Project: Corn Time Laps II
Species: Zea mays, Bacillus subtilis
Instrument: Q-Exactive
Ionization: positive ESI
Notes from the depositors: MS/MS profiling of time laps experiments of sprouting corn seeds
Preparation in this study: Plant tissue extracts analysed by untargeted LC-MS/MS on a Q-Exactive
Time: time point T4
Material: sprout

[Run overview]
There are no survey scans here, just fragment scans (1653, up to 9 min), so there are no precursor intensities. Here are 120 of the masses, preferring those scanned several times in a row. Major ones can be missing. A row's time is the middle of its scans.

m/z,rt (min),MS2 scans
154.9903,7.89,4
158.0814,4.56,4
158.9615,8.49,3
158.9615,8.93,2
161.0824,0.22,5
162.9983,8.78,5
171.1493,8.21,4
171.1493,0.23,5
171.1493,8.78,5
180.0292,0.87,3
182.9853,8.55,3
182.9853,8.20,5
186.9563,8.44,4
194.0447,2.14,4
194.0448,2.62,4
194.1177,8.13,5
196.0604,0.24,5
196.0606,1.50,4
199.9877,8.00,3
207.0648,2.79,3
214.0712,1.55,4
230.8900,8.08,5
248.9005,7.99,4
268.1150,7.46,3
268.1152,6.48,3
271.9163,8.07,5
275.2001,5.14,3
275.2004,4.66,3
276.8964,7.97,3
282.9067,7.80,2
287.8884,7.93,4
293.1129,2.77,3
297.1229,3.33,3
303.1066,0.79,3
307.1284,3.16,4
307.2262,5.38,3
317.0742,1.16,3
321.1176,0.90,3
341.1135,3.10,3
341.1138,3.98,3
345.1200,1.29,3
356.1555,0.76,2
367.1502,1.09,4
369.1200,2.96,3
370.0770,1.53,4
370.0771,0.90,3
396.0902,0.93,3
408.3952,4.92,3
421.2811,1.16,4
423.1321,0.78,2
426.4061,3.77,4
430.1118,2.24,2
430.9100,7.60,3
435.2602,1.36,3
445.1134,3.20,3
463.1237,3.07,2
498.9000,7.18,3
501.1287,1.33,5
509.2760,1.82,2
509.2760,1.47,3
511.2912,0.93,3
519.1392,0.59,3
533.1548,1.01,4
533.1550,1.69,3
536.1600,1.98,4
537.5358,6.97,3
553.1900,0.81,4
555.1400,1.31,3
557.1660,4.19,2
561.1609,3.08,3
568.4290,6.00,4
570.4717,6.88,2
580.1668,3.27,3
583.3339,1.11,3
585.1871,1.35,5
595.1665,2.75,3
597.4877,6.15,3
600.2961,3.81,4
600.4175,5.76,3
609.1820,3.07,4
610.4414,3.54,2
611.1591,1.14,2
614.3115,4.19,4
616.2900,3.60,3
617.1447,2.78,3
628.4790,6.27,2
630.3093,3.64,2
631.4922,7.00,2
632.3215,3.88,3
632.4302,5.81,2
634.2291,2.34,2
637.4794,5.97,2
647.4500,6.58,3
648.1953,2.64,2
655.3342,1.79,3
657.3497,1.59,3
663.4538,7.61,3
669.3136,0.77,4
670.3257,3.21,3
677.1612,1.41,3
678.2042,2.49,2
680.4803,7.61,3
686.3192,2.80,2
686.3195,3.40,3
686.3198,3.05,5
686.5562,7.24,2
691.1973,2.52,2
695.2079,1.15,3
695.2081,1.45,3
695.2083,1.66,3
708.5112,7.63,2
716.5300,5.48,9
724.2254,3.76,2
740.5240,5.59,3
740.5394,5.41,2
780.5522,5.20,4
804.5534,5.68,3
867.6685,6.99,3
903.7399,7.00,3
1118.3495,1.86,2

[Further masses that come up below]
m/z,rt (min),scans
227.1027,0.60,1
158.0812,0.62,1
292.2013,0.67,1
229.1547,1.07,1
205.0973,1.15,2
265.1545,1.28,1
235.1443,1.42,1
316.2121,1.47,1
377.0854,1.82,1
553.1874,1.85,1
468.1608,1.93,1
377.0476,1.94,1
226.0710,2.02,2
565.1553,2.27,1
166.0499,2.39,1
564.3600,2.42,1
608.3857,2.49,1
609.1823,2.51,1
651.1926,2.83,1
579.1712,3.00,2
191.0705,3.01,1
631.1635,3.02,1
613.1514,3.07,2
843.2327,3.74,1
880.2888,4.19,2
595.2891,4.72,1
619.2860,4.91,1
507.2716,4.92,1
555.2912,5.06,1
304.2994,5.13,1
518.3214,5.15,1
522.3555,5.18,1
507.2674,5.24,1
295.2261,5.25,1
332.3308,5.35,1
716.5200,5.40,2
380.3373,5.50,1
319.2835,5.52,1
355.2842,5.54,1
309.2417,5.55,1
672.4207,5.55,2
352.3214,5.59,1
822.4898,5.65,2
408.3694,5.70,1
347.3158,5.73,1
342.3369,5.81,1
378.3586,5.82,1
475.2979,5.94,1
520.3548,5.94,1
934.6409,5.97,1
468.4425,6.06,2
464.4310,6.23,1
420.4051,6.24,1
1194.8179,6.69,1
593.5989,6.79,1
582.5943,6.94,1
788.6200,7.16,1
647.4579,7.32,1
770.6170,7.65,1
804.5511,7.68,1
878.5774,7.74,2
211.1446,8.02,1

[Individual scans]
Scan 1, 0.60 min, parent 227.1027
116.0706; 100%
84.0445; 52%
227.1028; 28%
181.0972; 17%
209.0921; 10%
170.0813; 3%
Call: C10H14N2O4, seen as [M+H]+. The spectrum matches PyroGlu-Pro, O=C1CCC(C(=O)N2CCCC2C(=O)O)N1 (MSI level 2). (Organic acids and derivatives / Carboxylic acids and derivatives).
Peak formulas, by exact mass:
  84.0445 C4H6NO+ (*C1CCC(=O)N1)
  116.0706 C5H10NO2+
  181.0972 C9H13N2O2+ (loss of CH2O2)
  209.0921 C10H13N2O3+ (loss of H2O)
  227.1028 C10H15N2O4+ precursor

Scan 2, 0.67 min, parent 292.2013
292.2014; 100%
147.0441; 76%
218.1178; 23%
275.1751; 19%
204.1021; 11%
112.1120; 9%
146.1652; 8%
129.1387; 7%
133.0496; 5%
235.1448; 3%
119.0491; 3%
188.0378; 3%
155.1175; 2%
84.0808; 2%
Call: [M+H]+ of C16H25N3O2; best candidate, uncertain: p-Coumaroyl spermidine, NCCCNCCCCNC(=O)C=Cc1ccc(O)cc1. Class: Benzene and substituted derivatives.
Peak formulas, by exact mass:
  112.1120 C7H14N+
  129.1387 C7H17N2+
  146.1652 C7H20N3+
  147.0441 C9H7O2+
  204.1021 C12H14NO2+ (loss of C4H12N2)
  218.1178 C13H16NO2+ (loss of C3H10N2)
  275.1751 C16H23N2O2+ (loss of NH3)
  292.2014 C16H26N3O2+ precursor
Candidates for C16H25N3O2 [M+H]+, with the chance of each:
  68% p-Coumaroyl spermidine, NCCCNCCCCNC(=O)C=Cc1ccc(O)cc1
  32% other

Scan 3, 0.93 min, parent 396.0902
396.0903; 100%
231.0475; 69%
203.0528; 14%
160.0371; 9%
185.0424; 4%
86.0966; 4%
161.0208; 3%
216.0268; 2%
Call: [M+Na]+ of C15H19NO10; probably DIMBOA + O-Hex, COc1ccc2c(c1)OC(OC1OC(CO)C(O)C(O)C1O)C(=O)N2O or a near isomer. Class: Organooxygen compounds.
Peak formulas, by exact mass:
  86.0966 C5H12N+
  160.0371 C7H7NNaO2+
  185.0424 C6H10NaO5+
  203.0528 C6H12NaO6+
  231.0475 C7H12NaO7+
  396.0903 C15H19NNaO10+ precursor

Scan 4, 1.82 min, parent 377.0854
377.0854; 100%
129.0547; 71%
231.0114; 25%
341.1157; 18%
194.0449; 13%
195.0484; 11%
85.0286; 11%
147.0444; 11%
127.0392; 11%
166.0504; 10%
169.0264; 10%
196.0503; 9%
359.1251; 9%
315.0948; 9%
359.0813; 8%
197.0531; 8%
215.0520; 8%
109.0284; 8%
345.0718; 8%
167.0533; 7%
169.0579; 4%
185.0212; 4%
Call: Tentatively Chlorogenic Acid, O=C(C=Cc1ccc(O)c(O)c1)OC1CC(O)(C(=O)O)CC(O)C1O or a related isomer (C16H18O9, [M+Na]+). A better scan would help confirm this.
Peak formulas, by exact mass:
  85.0286 C4H5O2+
  109.0284 C6H5O2+
  127.0392 C6H7O3+
  129.0547 C6H9O3+
  147.0444 C9H7O2+
  169.0264 C9H6NaO2+
  185.0212 C9H6NaO3+
  196.0503 C11H9NaO2+•
  215.0520 C7H12NaO6+
  231.0114 C6H8NaO8+
  377.0854 C16H18NaO9+ precursor
Candidates for C16H18O9 [M+Na]+, with the chance of each:
  44% Chlorogenic Acid, O=C(C=Cc1ccc(O)c(O)c1)OC1CC(O)(C(=O)O)CC(O)C1O
  10% Cryptochlorogenic acid, O=C(C=Cc1ccc(O)c(O)c1)OC1C(O)CC(O)(C(=O)O)CC1O
  5% 1-Caffeoylquinic acid, O=C(C=Cc1ccc(O)c(O)c1)OC1(C(=O)O)CC(O)C(O)C(O)C1
  4% O=C(C=Cc1ccc(O)c(O)c1)OC1CC(O)C(C(=O)O)C(O)C1O
  3% O=C(C=Cc1cccc(O)c1O)OC1C(O)CC(O)(C(=O)O)CC1O
  34% other

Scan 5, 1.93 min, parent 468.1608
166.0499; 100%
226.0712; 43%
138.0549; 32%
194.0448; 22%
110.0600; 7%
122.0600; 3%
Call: [2M+NH4]+ of C10H11NO5; best candidate, uncertain: HDMBOA, COc1ccc2c(c1)OC(O)C(=O)N2OC. This ion alone may not settle the call.
Peak formulas, by exact mass:
  110.0600 C6H8NO+
  138.0549 C7H8NO2+
  166.0499 C8H8NO3+
  194.0448 C9H8NO4+
  226.0712 C10H12NO5+

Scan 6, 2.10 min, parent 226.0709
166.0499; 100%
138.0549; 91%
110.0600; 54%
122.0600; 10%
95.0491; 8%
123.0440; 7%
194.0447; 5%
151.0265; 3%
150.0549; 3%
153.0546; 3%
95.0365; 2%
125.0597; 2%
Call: Formula C10H11NO5, ion [M+H]+. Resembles HDMBOA (COc1ccc2c(c1)OC(O)C(=O)N2OC) but not peak for peak; possibly an isomer. Compound class: Organoheterocyclic compounds / Benzoxazines.
Peak formulas, by exact mass:
  110.0600 C6H8NO+
  122.0600 C7H8NO+
  138.0549 C7H8NO2+ (loss of C3H4O3)
  150.0549 C8H8NO2+ (loss of C2H4O3)
  166.0499 C8H8NO3+ (loss of C2H4O2)

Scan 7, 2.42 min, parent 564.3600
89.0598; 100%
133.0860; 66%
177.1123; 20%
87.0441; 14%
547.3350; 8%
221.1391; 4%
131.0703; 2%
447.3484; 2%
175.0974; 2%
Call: [M+NH4]+, C24H50O13, OCCOCCOCCOCCOCCOCCOCCOCCOCCOCCOCCOCCO, dodecaethylene glycol [level 2]. Class: Organic oxygen compounds / Organooxygen compounds.
Peak formulas, by exact mass:
  87.0441 C4H7O2+
  89.0598 C4H9O2+ (*CCOCCO)
  131.0703 C6H11O3+
  133.0860 C6H13O3+ (*CCOCCOCCO)
  175.0974 C8H15O4+
  177.1123 C8H17O4+ (*CCOCCOCCOCCO)
  221.1391 C10H21O5+ (*CCOCCOCCOCCOCCO)
  547.3350 C24H51O13+ (loss of NH3)

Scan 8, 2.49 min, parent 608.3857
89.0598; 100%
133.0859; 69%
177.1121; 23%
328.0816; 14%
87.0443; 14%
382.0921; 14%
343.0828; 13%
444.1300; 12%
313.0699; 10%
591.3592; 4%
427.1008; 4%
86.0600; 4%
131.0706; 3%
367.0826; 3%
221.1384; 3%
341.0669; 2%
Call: Level 3: C26H54O14 | [M+NH4]+ | HO-PEG13-OH or isomer | OCCOCCOCCOCCOCCOCCOCCOCCOCCOCCOCCOCCOCCO.
Peak formulas, by exact mass:
  87.0443 C4H7O2+
  89.0598 C4H9O2+
  133.0859 C6H13O3+
  177.1121 C8H17O4+
  221.1384 C10H21O5+

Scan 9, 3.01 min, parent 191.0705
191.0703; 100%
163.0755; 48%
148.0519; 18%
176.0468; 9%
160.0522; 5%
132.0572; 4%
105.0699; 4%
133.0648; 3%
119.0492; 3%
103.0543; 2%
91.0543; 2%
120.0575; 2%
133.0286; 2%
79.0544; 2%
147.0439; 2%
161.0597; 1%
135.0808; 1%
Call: Level 2: 3,4-Dimethoxycinnamic acid | C11H12O4 | [M+H-H2O]+ | COc1ccc(C=CC(=O)O)cc1OC. Belongs to Phenylpropanoids and polyketides / Cinnamic acids and derivatives.
Peak formulas, by exact mass:
  79.0544 C6H7+
  103.0543 C8H7+ (loss of C3H4O3)
  105.0699 C8H9+ (loss of C3H2O3)
  119.0492 C8H7O+ (loss of C3H4O2)
  133.0286 C8H5O2+ (loss of C3H6O)
  133.0648 C9H9O+ (loss of C2H2O2)
  135.0808 C9H11O+ (loss of C2O2)
  147.0439 C9H7O2+ coumaroyl acylium
  148.0519 C9H8O2+•
  160.0522 C10H8O2+•
  161.0597 C10H9O2+ (loss of CH2O)
  163.0755 C10H11O2+ (loss of CO)
  176.0468 C10H8O3+•
  191.0703 C11H11O3+ precursor

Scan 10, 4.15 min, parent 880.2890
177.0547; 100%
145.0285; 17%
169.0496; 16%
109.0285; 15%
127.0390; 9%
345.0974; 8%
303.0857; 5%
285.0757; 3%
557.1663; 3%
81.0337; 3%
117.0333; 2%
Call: Tentatively COc1cc(C=CC(=O)OCC2OC(COC(C)=O)(OC3OC(COC(C)=O)C(O)C(OC(C)=O)C3OC(C)=O)C(OC(=O)C=Cc3ccc(O)c(OC)c3)C2O)ccc1O or a related isomer (C40H46O21, [M+NH4]+). Class: Carboxylic acids and derivatives.
Peak formulas, by exact mass:
  109.0285 C6H5O2+
  127.0390 C6H7O3+
  145.0285 C9H5O2+
  169.0496 C8H9O4+
  177.0547 C10H9O3+
  303.0857 C16H15O6+
  345.0974 C18H17O7+

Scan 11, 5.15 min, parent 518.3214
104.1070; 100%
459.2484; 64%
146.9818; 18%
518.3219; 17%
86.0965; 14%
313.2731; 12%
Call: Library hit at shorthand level: LPC 16:0 | C24H50NO7P | [M+Na]+. Branching and the place of the chain on the backbone are not determined. Compound class: lysophosphatidylcholine.
Peak formulas, by exact mass:
  86.0965 C5H12N+
  104.1070 C5H14NO+
  146.9818 C2H5NaO4P+
  313.2731 C19H37O3+
  459.2484 C21H41NaO7P+ (loss of C3H9N)
  518.3219 C24H50NNaO7P+ precursor

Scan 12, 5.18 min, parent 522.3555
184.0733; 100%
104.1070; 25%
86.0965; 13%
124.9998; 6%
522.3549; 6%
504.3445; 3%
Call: Lipid: LPC 18:1 (C26H52NO7P, [M+H]+).
Peak formulas, by exact mass:
  86.0965 C5H12N+
  104.1070 C5H14NO+
  124.9998 C2H6O4P+
  184.0733 C5H15NO4P+
  522.3549 C26H53NO7P+ precursor

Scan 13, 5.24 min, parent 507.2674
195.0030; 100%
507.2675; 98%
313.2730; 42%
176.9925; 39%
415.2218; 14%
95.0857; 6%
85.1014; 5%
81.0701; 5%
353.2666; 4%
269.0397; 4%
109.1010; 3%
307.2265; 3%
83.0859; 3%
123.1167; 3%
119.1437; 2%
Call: [M+Na]+ of LPG 16:0, C22H45O9P.
Peak formulas, by exact mass:
  81.0701 C6H9+
  85.1014 C6H13+
  95.0857 C7H11+
  176.9925 C3H7NaO5P+
  195.0030 C3H9NaO6P+
  313.2730 C19H37O3+
  353.2666 C19H38NaO4+
  415.2218 C19H37NaO6P+ (loss of C3H8O3)
  507.2675 C22H45NaO9P+ precursor

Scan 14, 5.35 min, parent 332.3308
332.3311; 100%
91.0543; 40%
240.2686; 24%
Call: Benzyl-dimethyl-tetradecylammonium, CCCCCCCCCCCCCC[N+](C)(C)Cc1ccccc1 or a close isomer (C23H42N, [M]+). Class: Benzene and substituted derivatives.
Peak formulas, by exact mass:
  91.0543 C7H7+
  240.2686 C16H34N+ (loss of C7H8)
  332.3311 C23H42N+ precursor

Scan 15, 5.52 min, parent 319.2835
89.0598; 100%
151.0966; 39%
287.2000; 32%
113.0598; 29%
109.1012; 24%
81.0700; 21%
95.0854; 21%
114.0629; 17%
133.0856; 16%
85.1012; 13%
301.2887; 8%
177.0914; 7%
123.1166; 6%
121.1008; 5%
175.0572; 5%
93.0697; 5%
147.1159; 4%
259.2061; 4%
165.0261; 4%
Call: [M+H]+ of C18H38O4; probably Triethylene Glycol Monododecyl Ether, CCCCCCCCCCCCOCCOCCOCCO or a near isomer. Class: Organooxygen compounds.
Peak formulas, by exact mass:
  81.0700 C6H9+
  85.1012 C6H13+
  93.0697 C7H9+
  95.0854 C7H11+
  109.1012 C8H13+
  113.0598 C6H9O2+
  121.1008 C9H13+
  123.1166 C9H15+
  147.1159 C11H15+
  151.0966 C6H15O4+

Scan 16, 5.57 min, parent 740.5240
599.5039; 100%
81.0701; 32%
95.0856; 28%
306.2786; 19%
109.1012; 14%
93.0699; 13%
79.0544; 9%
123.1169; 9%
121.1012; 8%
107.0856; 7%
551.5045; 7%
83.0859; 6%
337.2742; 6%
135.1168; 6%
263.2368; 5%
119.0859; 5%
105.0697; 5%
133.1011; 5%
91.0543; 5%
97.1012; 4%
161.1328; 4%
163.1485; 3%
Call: [M+H]+ of PE 36:4, C41H74NO8P (rule-based lipid annotation).
Peak formulas, by exact mass:
  79.0544 C6H7+
  81.0701 C6H9+
  83.0859 C6H11+
  91.0543 C7H7+
  93.0699 C7H9+
  95.0856 C7H11+
  97.1012 C7H13+
  105.0697 C8H9+
  107.0856 C8H11+
  109.1012 C8H13+
  119.0859 C9H11+
  121.1012 C9H13+
  123.1169 C9H15+
  133.1011 C10H13+
  135.1168 C10H15+
  161.1328 C12H17+
  263.2368 C18H31O+
  306.2786 C20H36NO+
  337.2742 C21H37O3+
  551.5045 C35H67O4+
  599.5039 C39H67O4+

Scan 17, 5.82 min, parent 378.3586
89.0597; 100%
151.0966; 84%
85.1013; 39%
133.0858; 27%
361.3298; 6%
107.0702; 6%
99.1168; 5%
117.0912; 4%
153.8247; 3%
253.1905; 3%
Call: Tentatively 2-[2-(2-pentadecoxyethoxy)ethoxy]ethanol, CCCCCCCCCCCCCCCOCCOCCOCCO or a related isomer (C21H44O4, [M+NH4]+). Class: Organooxygen compounds.
Peak formulas, by exact mass:
  85.1013 C6H13+
  99.1168 C7H15+
  107.0702 C4H11O3+
  117.0912 C6H13O2+
  151.0966 C6H15O4+

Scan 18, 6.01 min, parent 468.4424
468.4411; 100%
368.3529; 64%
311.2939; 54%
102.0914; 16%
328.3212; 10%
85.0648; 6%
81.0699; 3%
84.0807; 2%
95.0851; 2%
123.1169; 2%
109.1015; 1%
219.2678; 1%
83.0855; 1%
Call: [M+H]+ of C29H57NO3; probably CCCCCCCCCCCCCCCCCC(=O)OCCN1C(C)(C)CC(O)CC1(C)C or a near isomer. Class: Fatty Acyls.
Peak formulas, by exact mass:
  81.0699 C6H9+
  85.0648 C5H9O+
  102.0914 C5H12NO+
  311.2939 C20H39O2+
  328.3212 C20H42NO2+
  368.3529 C23H46NO2+
  468.4411 C29H58NO3+ precursor

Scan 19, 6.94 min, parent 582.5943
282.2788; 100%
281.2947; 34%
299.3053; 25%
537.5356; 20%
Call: Tentatively N-[2-(hexadecanoylamino)ethyl]octadecanamide, CCCCCCCCCCCCCCCCCC(=O)NCCNC(=O)CCCCCCCCCCCCCCC or a related isomer (C36H72N2O2, [M+NH4]+).
Peak formulas, by exact mass:
  281.2947 C18H37N2+
  282.2788 C18H36NO+
  299.3053 C18H39N2O+
  537.5356 C34H69N2O2+ (loss of C2H7N)

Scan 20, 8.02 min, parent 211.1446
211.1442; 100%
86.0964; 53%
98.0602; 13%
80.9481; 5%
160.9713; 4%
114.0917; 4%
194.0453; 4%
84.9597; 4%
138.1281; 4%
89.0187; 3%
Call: Tentatively Cyclo(proline-leucine), CC(C)CC1NC(=O)C2CCCN2C1=O or a related isomer (C11H18N2O2, [M+H]+). Class: Carboxylic acids and derivatives.
Peak formulas, by exact mass:
  86.0964 C5H12N+
  98.0602 C5H8NO+
  114.0917 C6H12NO+ (loss of C5H7NO)
  138.1281 C9H16N+ (loss of C2H3NO2)
  211.1442 C11H19N2O2+ precursor
Candidates for C11H18N2O2 [M+H]+, with the chance of each:
  23% Cyclo(proline-leucine), CC(C)CC1NC(=O)C2CCCN2C1=O
  77% other

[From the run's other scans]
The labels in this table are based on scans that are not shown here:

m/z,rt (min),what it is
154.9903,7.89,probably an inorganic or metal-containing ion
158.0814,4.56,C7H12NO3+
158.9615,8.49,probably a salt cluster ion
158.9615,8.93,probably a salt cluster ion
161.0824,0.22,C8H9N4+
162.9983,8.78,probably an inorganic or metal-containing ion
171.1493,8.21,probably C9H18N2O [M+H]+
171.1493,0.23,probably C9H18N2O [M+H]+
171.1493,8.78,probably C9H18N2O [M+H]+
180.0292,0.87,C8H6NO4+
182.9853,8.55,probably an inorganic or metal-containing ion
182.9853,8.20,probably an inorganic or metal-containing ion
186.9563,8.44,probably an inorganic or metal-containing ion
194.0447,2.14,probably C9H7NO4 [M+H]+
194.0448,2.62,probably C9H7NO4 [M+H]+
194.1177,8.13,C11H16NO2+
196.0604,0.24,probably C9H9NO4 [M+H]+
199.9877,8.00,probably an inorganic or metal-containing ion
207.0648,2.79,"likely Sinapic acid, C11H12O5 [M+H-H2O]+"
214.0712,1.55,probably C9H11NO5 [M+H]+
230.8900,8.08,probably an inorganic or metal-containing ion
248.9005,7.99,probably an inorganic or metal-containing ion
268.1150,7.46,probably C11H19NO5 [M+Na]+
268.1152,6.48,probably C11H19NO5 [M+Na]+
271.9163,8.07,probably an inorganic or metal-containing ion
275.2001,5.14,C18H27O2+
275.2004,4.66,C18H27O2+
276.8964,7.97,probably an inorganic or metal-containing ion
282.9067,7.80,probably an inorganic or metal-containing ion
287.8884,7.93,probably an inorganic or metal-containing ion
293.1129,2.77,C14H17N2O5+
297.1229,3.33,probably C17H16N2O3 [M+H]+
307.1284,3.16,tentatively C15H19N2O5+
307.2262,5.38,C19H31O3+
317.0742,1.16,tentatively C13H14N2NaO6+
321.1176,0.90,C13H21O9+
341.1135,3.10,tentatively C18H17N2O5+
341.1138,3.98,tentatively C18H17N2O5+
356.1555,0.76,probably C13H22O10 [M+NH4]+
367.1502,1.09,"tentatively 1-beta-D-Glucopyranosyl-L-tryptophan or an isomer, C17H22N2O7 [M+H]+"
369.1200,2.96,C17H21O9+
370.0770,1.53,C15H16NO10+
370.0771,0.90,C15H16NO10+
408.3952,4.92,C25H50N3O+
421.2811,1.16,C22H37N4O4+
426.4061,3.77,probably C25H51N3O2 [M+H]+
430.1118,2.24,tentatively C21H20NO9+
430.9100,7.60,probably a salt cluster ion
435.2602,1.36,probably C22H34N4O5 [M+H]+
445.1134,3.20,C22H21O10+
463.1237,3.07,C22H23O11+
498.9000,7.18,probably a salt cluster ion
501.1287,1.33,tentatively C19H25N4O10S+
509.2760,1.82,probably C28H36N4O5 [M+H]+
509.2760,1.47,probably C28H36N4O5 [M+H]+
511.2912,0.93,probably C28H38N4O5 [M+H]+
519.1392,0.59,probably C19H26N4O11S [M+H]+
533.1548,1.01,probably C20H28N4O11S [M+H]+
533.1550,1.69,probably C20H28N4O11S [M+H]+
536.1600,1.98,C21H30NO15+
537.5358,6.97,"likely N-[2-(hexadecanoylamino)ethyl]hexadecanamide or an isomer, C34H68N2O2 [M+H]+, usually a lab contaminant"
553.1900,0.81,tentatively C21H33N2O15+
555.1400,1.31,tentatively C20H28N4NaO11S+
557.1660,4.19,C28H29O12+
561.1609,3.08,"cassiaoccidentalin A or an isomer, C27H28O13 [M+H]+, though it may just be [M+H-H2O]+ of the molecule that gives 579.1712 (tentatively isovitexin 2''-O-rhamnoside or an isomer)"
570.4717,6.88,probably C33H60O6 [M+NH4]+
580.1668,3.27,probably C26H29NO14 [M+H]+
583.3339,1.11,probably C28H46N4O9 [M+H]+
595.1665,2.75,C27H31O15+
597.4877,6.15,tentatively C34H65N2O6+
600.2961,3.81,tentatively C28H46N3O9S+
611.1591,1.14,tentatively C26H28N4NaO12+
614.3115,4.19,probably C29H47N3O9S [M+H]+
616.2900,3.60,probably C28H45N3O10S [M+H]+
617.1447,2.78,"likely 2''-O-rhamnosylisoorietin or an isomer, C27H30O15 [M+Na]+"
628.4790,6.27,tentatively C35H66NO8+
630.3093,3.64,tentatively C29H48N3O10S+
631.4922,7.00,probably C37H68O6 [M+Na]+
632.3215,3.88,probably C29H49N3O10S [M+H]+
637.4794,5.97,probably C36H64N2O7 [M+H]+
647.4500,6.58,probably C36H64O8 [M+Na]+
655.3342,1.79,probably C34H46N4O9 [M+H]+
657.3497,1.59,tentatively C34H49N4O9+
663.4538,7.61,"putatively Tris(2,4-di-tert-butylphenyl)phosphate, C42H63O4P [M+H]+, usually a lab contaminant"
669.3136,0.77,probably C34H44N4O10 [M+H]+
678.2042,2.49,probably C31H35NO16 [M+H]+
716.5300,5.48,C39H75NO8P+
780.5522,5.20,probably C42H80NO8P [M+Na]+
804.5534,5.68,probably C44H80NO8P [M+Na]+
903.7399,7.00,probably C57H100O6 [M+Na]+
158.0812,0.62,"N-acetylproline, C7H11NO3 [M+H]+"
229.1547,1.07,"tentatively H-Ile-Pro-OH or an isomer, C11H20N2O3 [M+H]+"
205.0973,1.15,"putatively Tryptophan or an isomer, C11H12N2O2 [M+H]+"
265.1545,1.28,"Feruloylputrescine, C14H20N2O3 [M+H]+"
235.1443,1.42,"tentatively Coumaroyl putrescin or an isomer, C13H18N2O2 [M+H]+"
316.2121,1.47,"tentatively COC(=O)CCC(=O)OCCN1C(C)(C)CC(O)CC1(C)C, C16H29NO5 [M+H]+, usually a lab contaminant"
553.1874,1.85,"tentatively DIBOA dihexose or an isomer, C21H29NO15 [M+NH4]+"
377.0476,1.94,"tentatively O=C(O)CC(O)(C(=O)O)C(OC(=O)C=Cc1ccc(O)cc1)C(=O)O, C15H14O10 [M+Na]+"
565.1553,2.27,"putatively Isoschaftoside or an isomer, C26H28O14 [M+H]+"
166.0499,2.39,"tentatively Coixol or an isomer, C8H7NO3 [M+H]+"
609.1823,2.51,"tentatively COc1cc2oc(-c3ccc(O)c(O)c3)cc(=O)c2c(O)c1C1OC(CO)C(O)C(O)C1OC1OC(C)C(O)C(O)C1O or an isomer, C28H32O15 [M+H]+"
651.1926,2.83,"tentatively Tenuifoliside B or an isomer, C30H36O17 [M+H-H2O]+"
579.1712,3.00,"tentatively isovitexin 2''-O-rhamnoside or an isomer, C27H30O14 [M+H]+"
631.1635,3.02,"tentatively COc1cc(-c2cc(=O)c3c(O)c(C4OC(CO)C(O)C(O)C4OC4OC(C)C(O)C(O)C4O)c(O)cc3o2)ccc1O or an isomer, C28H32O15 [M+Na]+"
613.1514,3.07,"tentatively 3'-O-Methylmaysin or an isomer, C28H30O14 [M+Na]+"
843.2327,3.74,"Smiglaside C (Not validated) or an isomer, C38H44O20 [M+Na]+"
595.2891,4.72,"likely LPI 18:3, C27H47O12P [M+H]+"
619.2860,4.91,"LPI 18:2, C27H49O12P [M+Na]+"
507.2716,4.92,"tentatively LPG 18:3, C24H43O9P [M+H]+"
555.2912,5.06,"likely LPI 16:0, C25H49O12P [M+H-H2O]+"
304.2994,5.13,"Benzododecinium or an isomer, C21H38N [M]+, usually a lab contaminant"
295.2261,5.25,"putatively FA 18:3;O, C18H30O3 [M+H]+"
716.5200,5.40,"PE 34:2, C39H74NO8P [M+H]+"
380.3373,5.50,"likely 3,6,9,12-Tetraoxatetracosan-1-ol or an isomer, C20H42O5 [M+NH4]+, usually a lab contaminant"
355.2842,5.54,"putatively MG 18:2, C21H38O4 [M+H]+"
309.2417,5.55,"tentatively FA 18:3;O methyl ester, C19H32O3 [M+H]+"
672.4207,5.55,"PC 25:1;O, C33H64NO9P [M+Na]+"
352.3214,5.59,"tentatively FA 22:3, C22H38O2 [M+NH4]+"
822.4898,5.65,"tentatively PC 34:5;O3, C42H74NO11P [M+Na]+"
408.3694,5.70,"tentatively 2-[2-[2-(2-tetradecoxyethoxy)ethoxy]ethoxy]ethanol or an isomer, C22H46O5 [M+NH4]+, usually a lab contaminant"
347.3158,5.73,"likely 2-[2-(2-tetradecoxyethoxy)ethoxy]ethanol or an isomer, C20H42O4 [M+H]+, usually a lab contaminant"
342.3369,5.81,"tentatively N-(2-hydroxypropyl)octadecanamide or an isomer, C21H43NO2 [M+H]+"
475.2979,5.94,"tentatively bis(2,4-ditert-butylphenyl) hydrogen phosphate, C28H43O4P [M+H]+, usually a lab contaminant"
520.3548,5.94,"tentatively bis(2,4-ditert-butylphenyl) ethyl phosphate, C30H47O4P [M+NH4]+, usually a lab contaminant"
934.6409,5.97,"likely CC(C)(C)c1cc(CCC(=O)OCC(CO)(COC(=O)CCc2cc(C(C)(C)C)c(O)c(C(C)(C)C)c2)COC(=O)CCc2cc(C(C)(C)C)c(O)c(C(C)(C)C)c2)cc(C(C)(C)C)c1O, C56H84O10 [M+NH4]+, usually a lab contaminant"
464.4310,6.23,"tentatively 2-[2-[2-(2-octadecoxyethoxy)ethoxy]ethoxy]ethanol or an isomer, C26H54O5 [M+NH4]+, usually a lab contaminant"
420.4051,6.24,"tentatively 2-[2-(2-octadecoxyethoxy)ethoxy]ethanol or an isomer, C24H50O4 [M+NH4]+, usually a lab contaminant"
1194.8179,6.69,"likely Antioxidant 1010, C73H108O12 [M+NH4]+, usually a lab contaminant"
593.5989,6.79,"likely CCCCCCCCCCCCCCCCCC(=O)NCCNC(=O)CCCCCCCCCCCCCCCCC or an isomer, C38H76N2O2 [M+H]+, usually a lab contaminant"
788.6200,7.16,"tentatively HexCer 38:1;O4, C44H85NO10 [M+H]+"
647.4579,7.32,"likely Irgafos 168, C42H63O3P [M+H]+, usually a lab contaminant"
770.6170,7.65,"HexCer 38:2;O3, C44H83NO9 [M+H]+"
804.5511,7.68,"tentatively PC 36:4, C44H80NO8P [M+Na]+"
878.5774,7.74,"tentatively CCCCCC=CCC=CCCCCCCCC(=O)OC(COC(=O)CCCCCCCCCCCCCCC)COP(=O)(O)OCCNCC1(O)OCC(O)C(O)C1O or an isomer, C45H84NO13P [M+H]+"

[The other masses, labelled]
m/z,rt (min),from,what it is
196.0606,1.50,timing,probably [M+H-H2O]+ of the molecule that gives 214.0712 (C9H11NO5)
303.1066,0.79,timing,probably [M+H-2H2O]+ of the molecule that gives 356.1555 (C13H22O10)
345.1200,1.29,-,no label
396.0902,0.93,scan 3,"likely DIMBOA + O-Hex or an isomer, C15H19NO10 [M+Na]+"
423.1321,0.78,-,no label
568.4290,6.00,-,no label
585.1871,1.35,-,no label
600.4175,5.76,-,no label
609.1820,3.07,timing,probably [M+H]+ of the molecule that gives 631.1635 (C28H32O15)
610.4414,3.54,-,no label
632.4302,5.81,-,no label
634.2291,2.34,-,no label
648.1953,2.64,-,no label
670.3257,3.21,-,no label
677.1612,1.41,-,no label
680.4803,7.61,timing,"probably [M+NH4]+ of the molecule that gives 663.4538 (putatively Tris(2,4-di-tert-butylphenyl)phosphate), usually a lab contaminant"
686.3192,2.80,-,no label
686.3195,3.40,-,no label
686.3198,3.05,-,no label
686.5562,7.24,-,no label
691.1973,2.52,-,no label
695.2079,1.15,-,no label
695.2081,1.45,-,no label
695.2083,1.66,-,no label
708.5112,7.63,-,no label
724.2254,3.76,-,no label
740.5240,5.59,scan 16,"PE 36:4, C41H74NO8P [M+H]+"
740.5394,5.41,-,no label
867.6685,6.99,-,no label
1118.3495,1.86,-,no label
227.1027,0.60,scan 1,"putatively PyroGlu-Pro, C10H14N2O4 [M+H]+"
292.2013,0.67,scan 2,"tentatively p-Coumaroyl spermidine, C16H25N3O2 [M+H]+"
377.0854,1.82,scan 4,"tentatively Chlorogenic Acid or an isomer, C16H18O9 [M+Na]+"
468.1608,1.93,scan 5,"tentatively HDMBOA, C10H11NO5 [2M+NH4]+"
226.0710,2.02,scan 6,"tentatively HDMBOA or an isomer, C10H11NO5 [M+H]+"
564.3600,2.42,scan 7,"putatively dodecaethylene glycol, C24H50O13 [M+NH4]+, usually a lab contaminant"
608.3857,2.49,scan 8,"tentatively HO-PEG13-OH or an isomer, C26H54O14 [M+NH4]+, usually a lab contaminant"
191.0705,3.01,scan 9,"putatively 3,4-Dimethoxycinnamic acid, C11H12O4 [M+H-H2O]+"
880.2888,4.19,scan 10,"tentatively COc1cc(C=CC(=O)OCC2OC(COC(C)=O)(OC3OC(COC(C)=O)C(O)C(OC(C)=O)C3OC(C)=O)C(OC(=O)C=Cc3ccc(O)c(OC)c3)C2O)ccc1O or an isomer, C40H46O21 [M+NH4]+"
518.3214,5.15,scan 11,"putatively LPC 16:0, C24H50NO7P [M+Na]+"
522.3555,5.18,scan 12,"LPC 18:1, C26H52NO7P [M+H]+"
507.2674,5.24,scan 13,"LPG 16:0, C22H45O9P [M+Na]+"
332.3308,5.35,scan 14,"Benzyl-dimethyl-tetradecylammonium or an isomer, C23H42N [M]+, usually a lab contaminant"
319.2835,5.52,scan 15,"likely Triethylene Glycol Monododecyl Ether or an isomer, C18H38O4 [M+H]+, usually a lab contaminant"
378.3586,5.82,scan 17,"tentatively 2-[2-(2-pentadecoxyethoxy)ethoxy]ethanol or an isomer, C21H44O4 [M+NH4]+, usually a lab contaminant"
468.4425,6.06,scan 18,"likely CCCCCCCCCCCCCCCCCC(=O)OCCN1C(C)(C)CC(O)CC1(C)C or an isomer, C29H57NO3 [M+H]+, usually a lab contaminant"
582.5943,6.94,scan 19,"tentatively N-[2-(hexadecanoylamino)ethyl]octadecanamide or an isomer, C36H72N2O2 [M+NH4]+, usually a lab contaminant"
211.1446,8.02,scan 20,"tentatively Cyclo(proline-leucine) or an isomer, C11H18N2O2 [M+H]+"

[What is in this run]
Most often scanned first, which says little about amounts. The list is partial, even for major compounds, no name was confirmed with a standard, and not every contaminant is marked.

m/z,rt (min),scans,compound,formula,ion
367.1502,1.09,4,tentatively 1-beta-D-Glucopyranosyl-L-tryptophan or an isomer,C17H22N2O7,[M+H]+
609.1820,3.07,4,tentatively COc1cc(-c2cc(=O)c3c(O)c(C4OC(CO)C(O)C(O)C4OC4OC(C)C(O)C(O)C4O)c(O)cc3o2)ccc1O or an isomer,C28H32O15,probably [M+H]+
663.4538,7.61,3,"putatively Tris(2,4-di-tert-butylphenyl)phosphate, usually a lab contaminant",C42H63O4P,[M+H]+
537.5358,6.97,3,"likely N-[2-(hexadecanoylamino)ethyl]hexadecanamide or an isomer, usually a lab contaminant",C34H68N2O2,[M+H]+
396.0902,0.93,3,likely DIMBOA + O-Hex or an isomer,C15H19NO10,[M+Na]+
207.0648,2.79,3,likely Sinapic acid,C11H12O5,[M+H-H2O]+
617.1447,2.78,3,likely 2''-O-rhamnosylisoorietin or an isomer,C27H30O15,[M+Na]+
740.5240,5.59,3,PE 36:4,C41H74NO8P,[M+H]+
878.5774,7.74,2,tentatively CCCCCC=CCC=CCCCCCCCC(=O)OC(COC(=O)CCCCCCCCCCCCCCC)COP(=O)(O)OCCNCC1(O)OCC(O)C(O)C1O or an isomer,C45H84NO13P,[M+H]+
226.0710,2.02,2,tentatively HDMBOA or an isomer,C10H11NO5,[M+H]+
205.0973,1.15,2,putatively Tryptophan or an isomer,C11H12N2O2,[M+H]+
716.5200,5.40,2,PE 34:2,C39H74NO8P,[M+H]+
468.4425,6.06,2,"likely CCCCCCCCCCCCCCCCCC(=O)OCCN1C(C)(C)CC(O)CC1(C)C or an isomer, usually a lab contaminant",C29H57NO3,[M+H]+
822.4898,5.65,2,tentatively PC 34:5;O3,C42H74NO11P,[M+Na]+
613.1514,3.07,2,tentatively 3'-O-Methylmaysin or an isomer,C28H30O14,[M+Na]+
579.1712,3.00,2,tentatively isovitexin 2''-O-rhamnoside or an isomer,C27H30O14,[M+H]+
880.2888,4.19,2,tentatively COc1cc(C=CC(=O)OCC2OC(COC(C)=O)(OC3OC(COC(C)=O)C(O)C(OC(C)=O)C3OC(C)=O)C(OC(=O)C=Cc3ccc(O)c(OC)c3)C2O)ccc1O or an isomer,C40H46O21,[M+NH4]+
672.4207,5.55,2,PC 25:1;O,C33H64NO9P,[M+Na]+
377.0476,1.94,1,tentatively O=C(O)CC(O)(C(=O)O)C(OC(=O)C=Cc1ccc(O)cc1)C(=O)O,C15H14O10,[M+Na]+
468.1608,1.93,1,tentatively HDMBOA,C10H11NO5,[2M+NH4]+
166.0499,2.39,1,tentatively Coixol or an isomer,C8H7NO3,[M+H]+
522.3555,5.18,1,LPC 18:1,C26H52NO7P,[M+H]+
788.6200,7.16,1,tentatively HexCer 38:1;O4,C44H85NO10,[M+H]+
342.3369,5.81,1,tentatively N-(2-hydroxypropyl)octadecanamide or an isomer,C21H43NO2,[M+H]+
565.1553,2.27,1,putatively Isoschaftoside or an isomer,C26H28O14,[M+H]+
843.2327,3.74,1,Smiglaside C (Not validated) or an isomer,C38H44O20,[M+Na]+
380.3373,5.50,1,"likely 3,6,9,12-Tetraoxatetracosan-1-ol or an isomer, usually a lab contaminant",C20H42O5,[M+NH4]+
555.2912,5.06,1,likely LPI 16:0,C25H49O12P,[M+H-H2O]+
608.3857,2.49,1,"tentatively HO-PEG13-OH or an isomer, usually a lab contaminant",C26H54O14,[M+NH4]+
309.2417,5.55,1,tentatively FA 18:3;O methyl ester,C19H32O3,[M+H]+
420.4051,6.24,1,"tentatively 2-[2-(2-octadecoxyethoxy)ethoxy]ethanol or an isomer, usually a lab contaminant",C24H50O4,[M+NH4]+
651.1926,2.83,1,tentatively Tenuifoliside B or an isomer,C30H36O17,[M+H-H2O]+
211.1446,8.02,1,tentatively Cyclo(proline-leucine) or an isomer,C11H18N2O2,[M+H]+
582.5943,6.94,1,"tentatively N-[2-(hexadecanoylamino)ethyl]octadecanamide or an isomer, usually a lab contaminant",C36H72N2O2,[M+NH4]+
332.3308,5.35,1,"Benzyl-dimethyl-tetradecylammonium or an isomer, usually a lab contaminant",C23H42N,[M]+
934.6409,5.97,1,"likely CC(C)(C)c1cc(CCC(=O)OCC(CO)(COC(=O)CCc2cc(C(C)(C)C)c(O)c(C(C)(C)C)c2)COC(=O)CCc2cc(C(C)(C)C)c(O)c(C(C)(C)C)c2)cc(C(C)(C)C)c1O, usually a lab contaminant",C56H84O10,[M+NH4]+
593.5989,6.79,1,"likely CCCCCCCCCCCCCCCCCC(=O)NCCNC(=O)CCCCCCCCCCCCCCCCC or an isomer, usually a lab contaminant",C38H76N2O2,[M+H]+
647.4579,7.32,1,"likely Irgafos 168, usually a lab contaminant",C42H63O3P,[M+H]+
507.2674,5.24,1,LPG 16:0,C22H45O9P,[M+Na]+
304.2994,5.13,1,"Benzododecinium or an isomer, usually a lab contaminant",C21H38N,[M]+
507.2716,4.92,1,tentatively LPG 18:3,C24H43O9P,[M+H]+
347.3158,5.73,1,"likely 2-[2-(2-tetradecoxyethoxy)ethoxy]ethanol or an isomer, usually a lab contaminant",C20H42O4,[M+H]+
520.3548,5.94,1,"tentatively bis(2,4-ditert-butylphenyl) ethyl phosphate, usually a lab contaminant",C30H47O4P,[M+NH4]+
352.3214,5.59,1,tentatively FA 22:3,C22H38O2,[M+NH4]+
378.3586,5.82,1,"tentatively 2-[2-(2-pentadecoxyethoxy)ethoxy]ethanol or an isomer, usually a lab contaminant",C21H44O4,[M+NH4]+
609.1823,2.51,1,tentatively COc1cc2oc(-c3ccc(O)c(O)c3)cc(=O)c2c(O)c1C1OC(CO)C(O)C(O)C1OC1OC(C)C(O)C(O)C1O or an isomer,C28H32O15,[M+H]+
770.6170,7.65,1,HexCer 38:2;O3,C44H83NO9,[M+H]+
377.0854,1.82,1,tentatively Chlorogenic Acid or an isomer,C16H18O9,[M+Na]+
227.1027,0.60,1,putatively PyroGlu-Pro,C10H14N2O4,[M+H]+
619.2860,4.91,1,LPI 18:2,C27H49O12P,[M+Na]+
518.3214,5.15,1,putatively LPC 16:0,C24H50NO7P,[M+Na]+
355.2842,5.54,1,putatively MG 18:2,C21H38O4,[M+H]+
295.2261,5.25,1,putatively FA 18:3;O,C18H30O3,[M+H]+
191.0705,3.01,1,"putatively 3,4-Dimethoxycinnamic acid",C11H12O4,[M+H-H2O]+
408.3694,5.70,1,"tentatively 2-[2-[2-(2-tetradecoxyethoxy)ethoxy]ethoxy]ethanol or an isomer, usually a lab contaminant",C22H46O5,[M+NH4]+
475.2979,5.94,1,"tentatively bis(2,4-ditert-butylphenyl) hydrogen phosphate, usually a lab contaminant",C28H43O4P,[M+H]+
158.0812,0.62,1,N-acetylproline,C7H11NO3,[M+H]+
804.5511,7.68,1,tentatively PC 36:4,C44H80NO8P,[M+Na]+
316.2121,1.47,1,"tentatively COC(=O)CCC(=O)OCCN1C(C)(C)CC(O)CC1(C)C, usually a lab contaminant",C16H29NO5,[M+H]+
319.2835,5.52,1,"likely Triethylene Glycol Monododecyl Ether or an isomer, usually a lab contaminant",C18H38O4,[M+H]+
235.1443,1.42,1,tentatively Coumaroyl putrescin or an isomer,C13H18N2O2,[M+H]+
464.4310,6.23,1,"tentatively 2-[2-[2-(2-octadecoxyethoxy)ethoxy]ethoxy]ethanol or an isomer, usually a lab contaminant",C26H54O5,[M+NH4]+
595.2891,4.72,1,likely LPI 18:3,C27H47O12P,[M+H]+
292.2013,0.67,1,tentatively p-Coumaroyl spermidine,C16H25N3O2,[M+H]+
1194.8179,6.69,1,"likely Antioxidant 1010, usually a lab contaminant",C73H108O12,[M+NH4]+
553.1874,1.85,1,tentatively DIBOA dihexose or an isomer,C21H29NO15,[M+NH4]+
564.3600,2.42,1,"putatively dodecaethylene glycol, usually a lab contaminant",C24H50O13,[M+NH4]+
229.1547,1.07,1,tentatively H-Ile-Pro-OH or an isomer,C11H20N2O3,[M+H]+
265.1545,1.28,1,Feruloylputrescine,C14H20N2O3,[M+H]+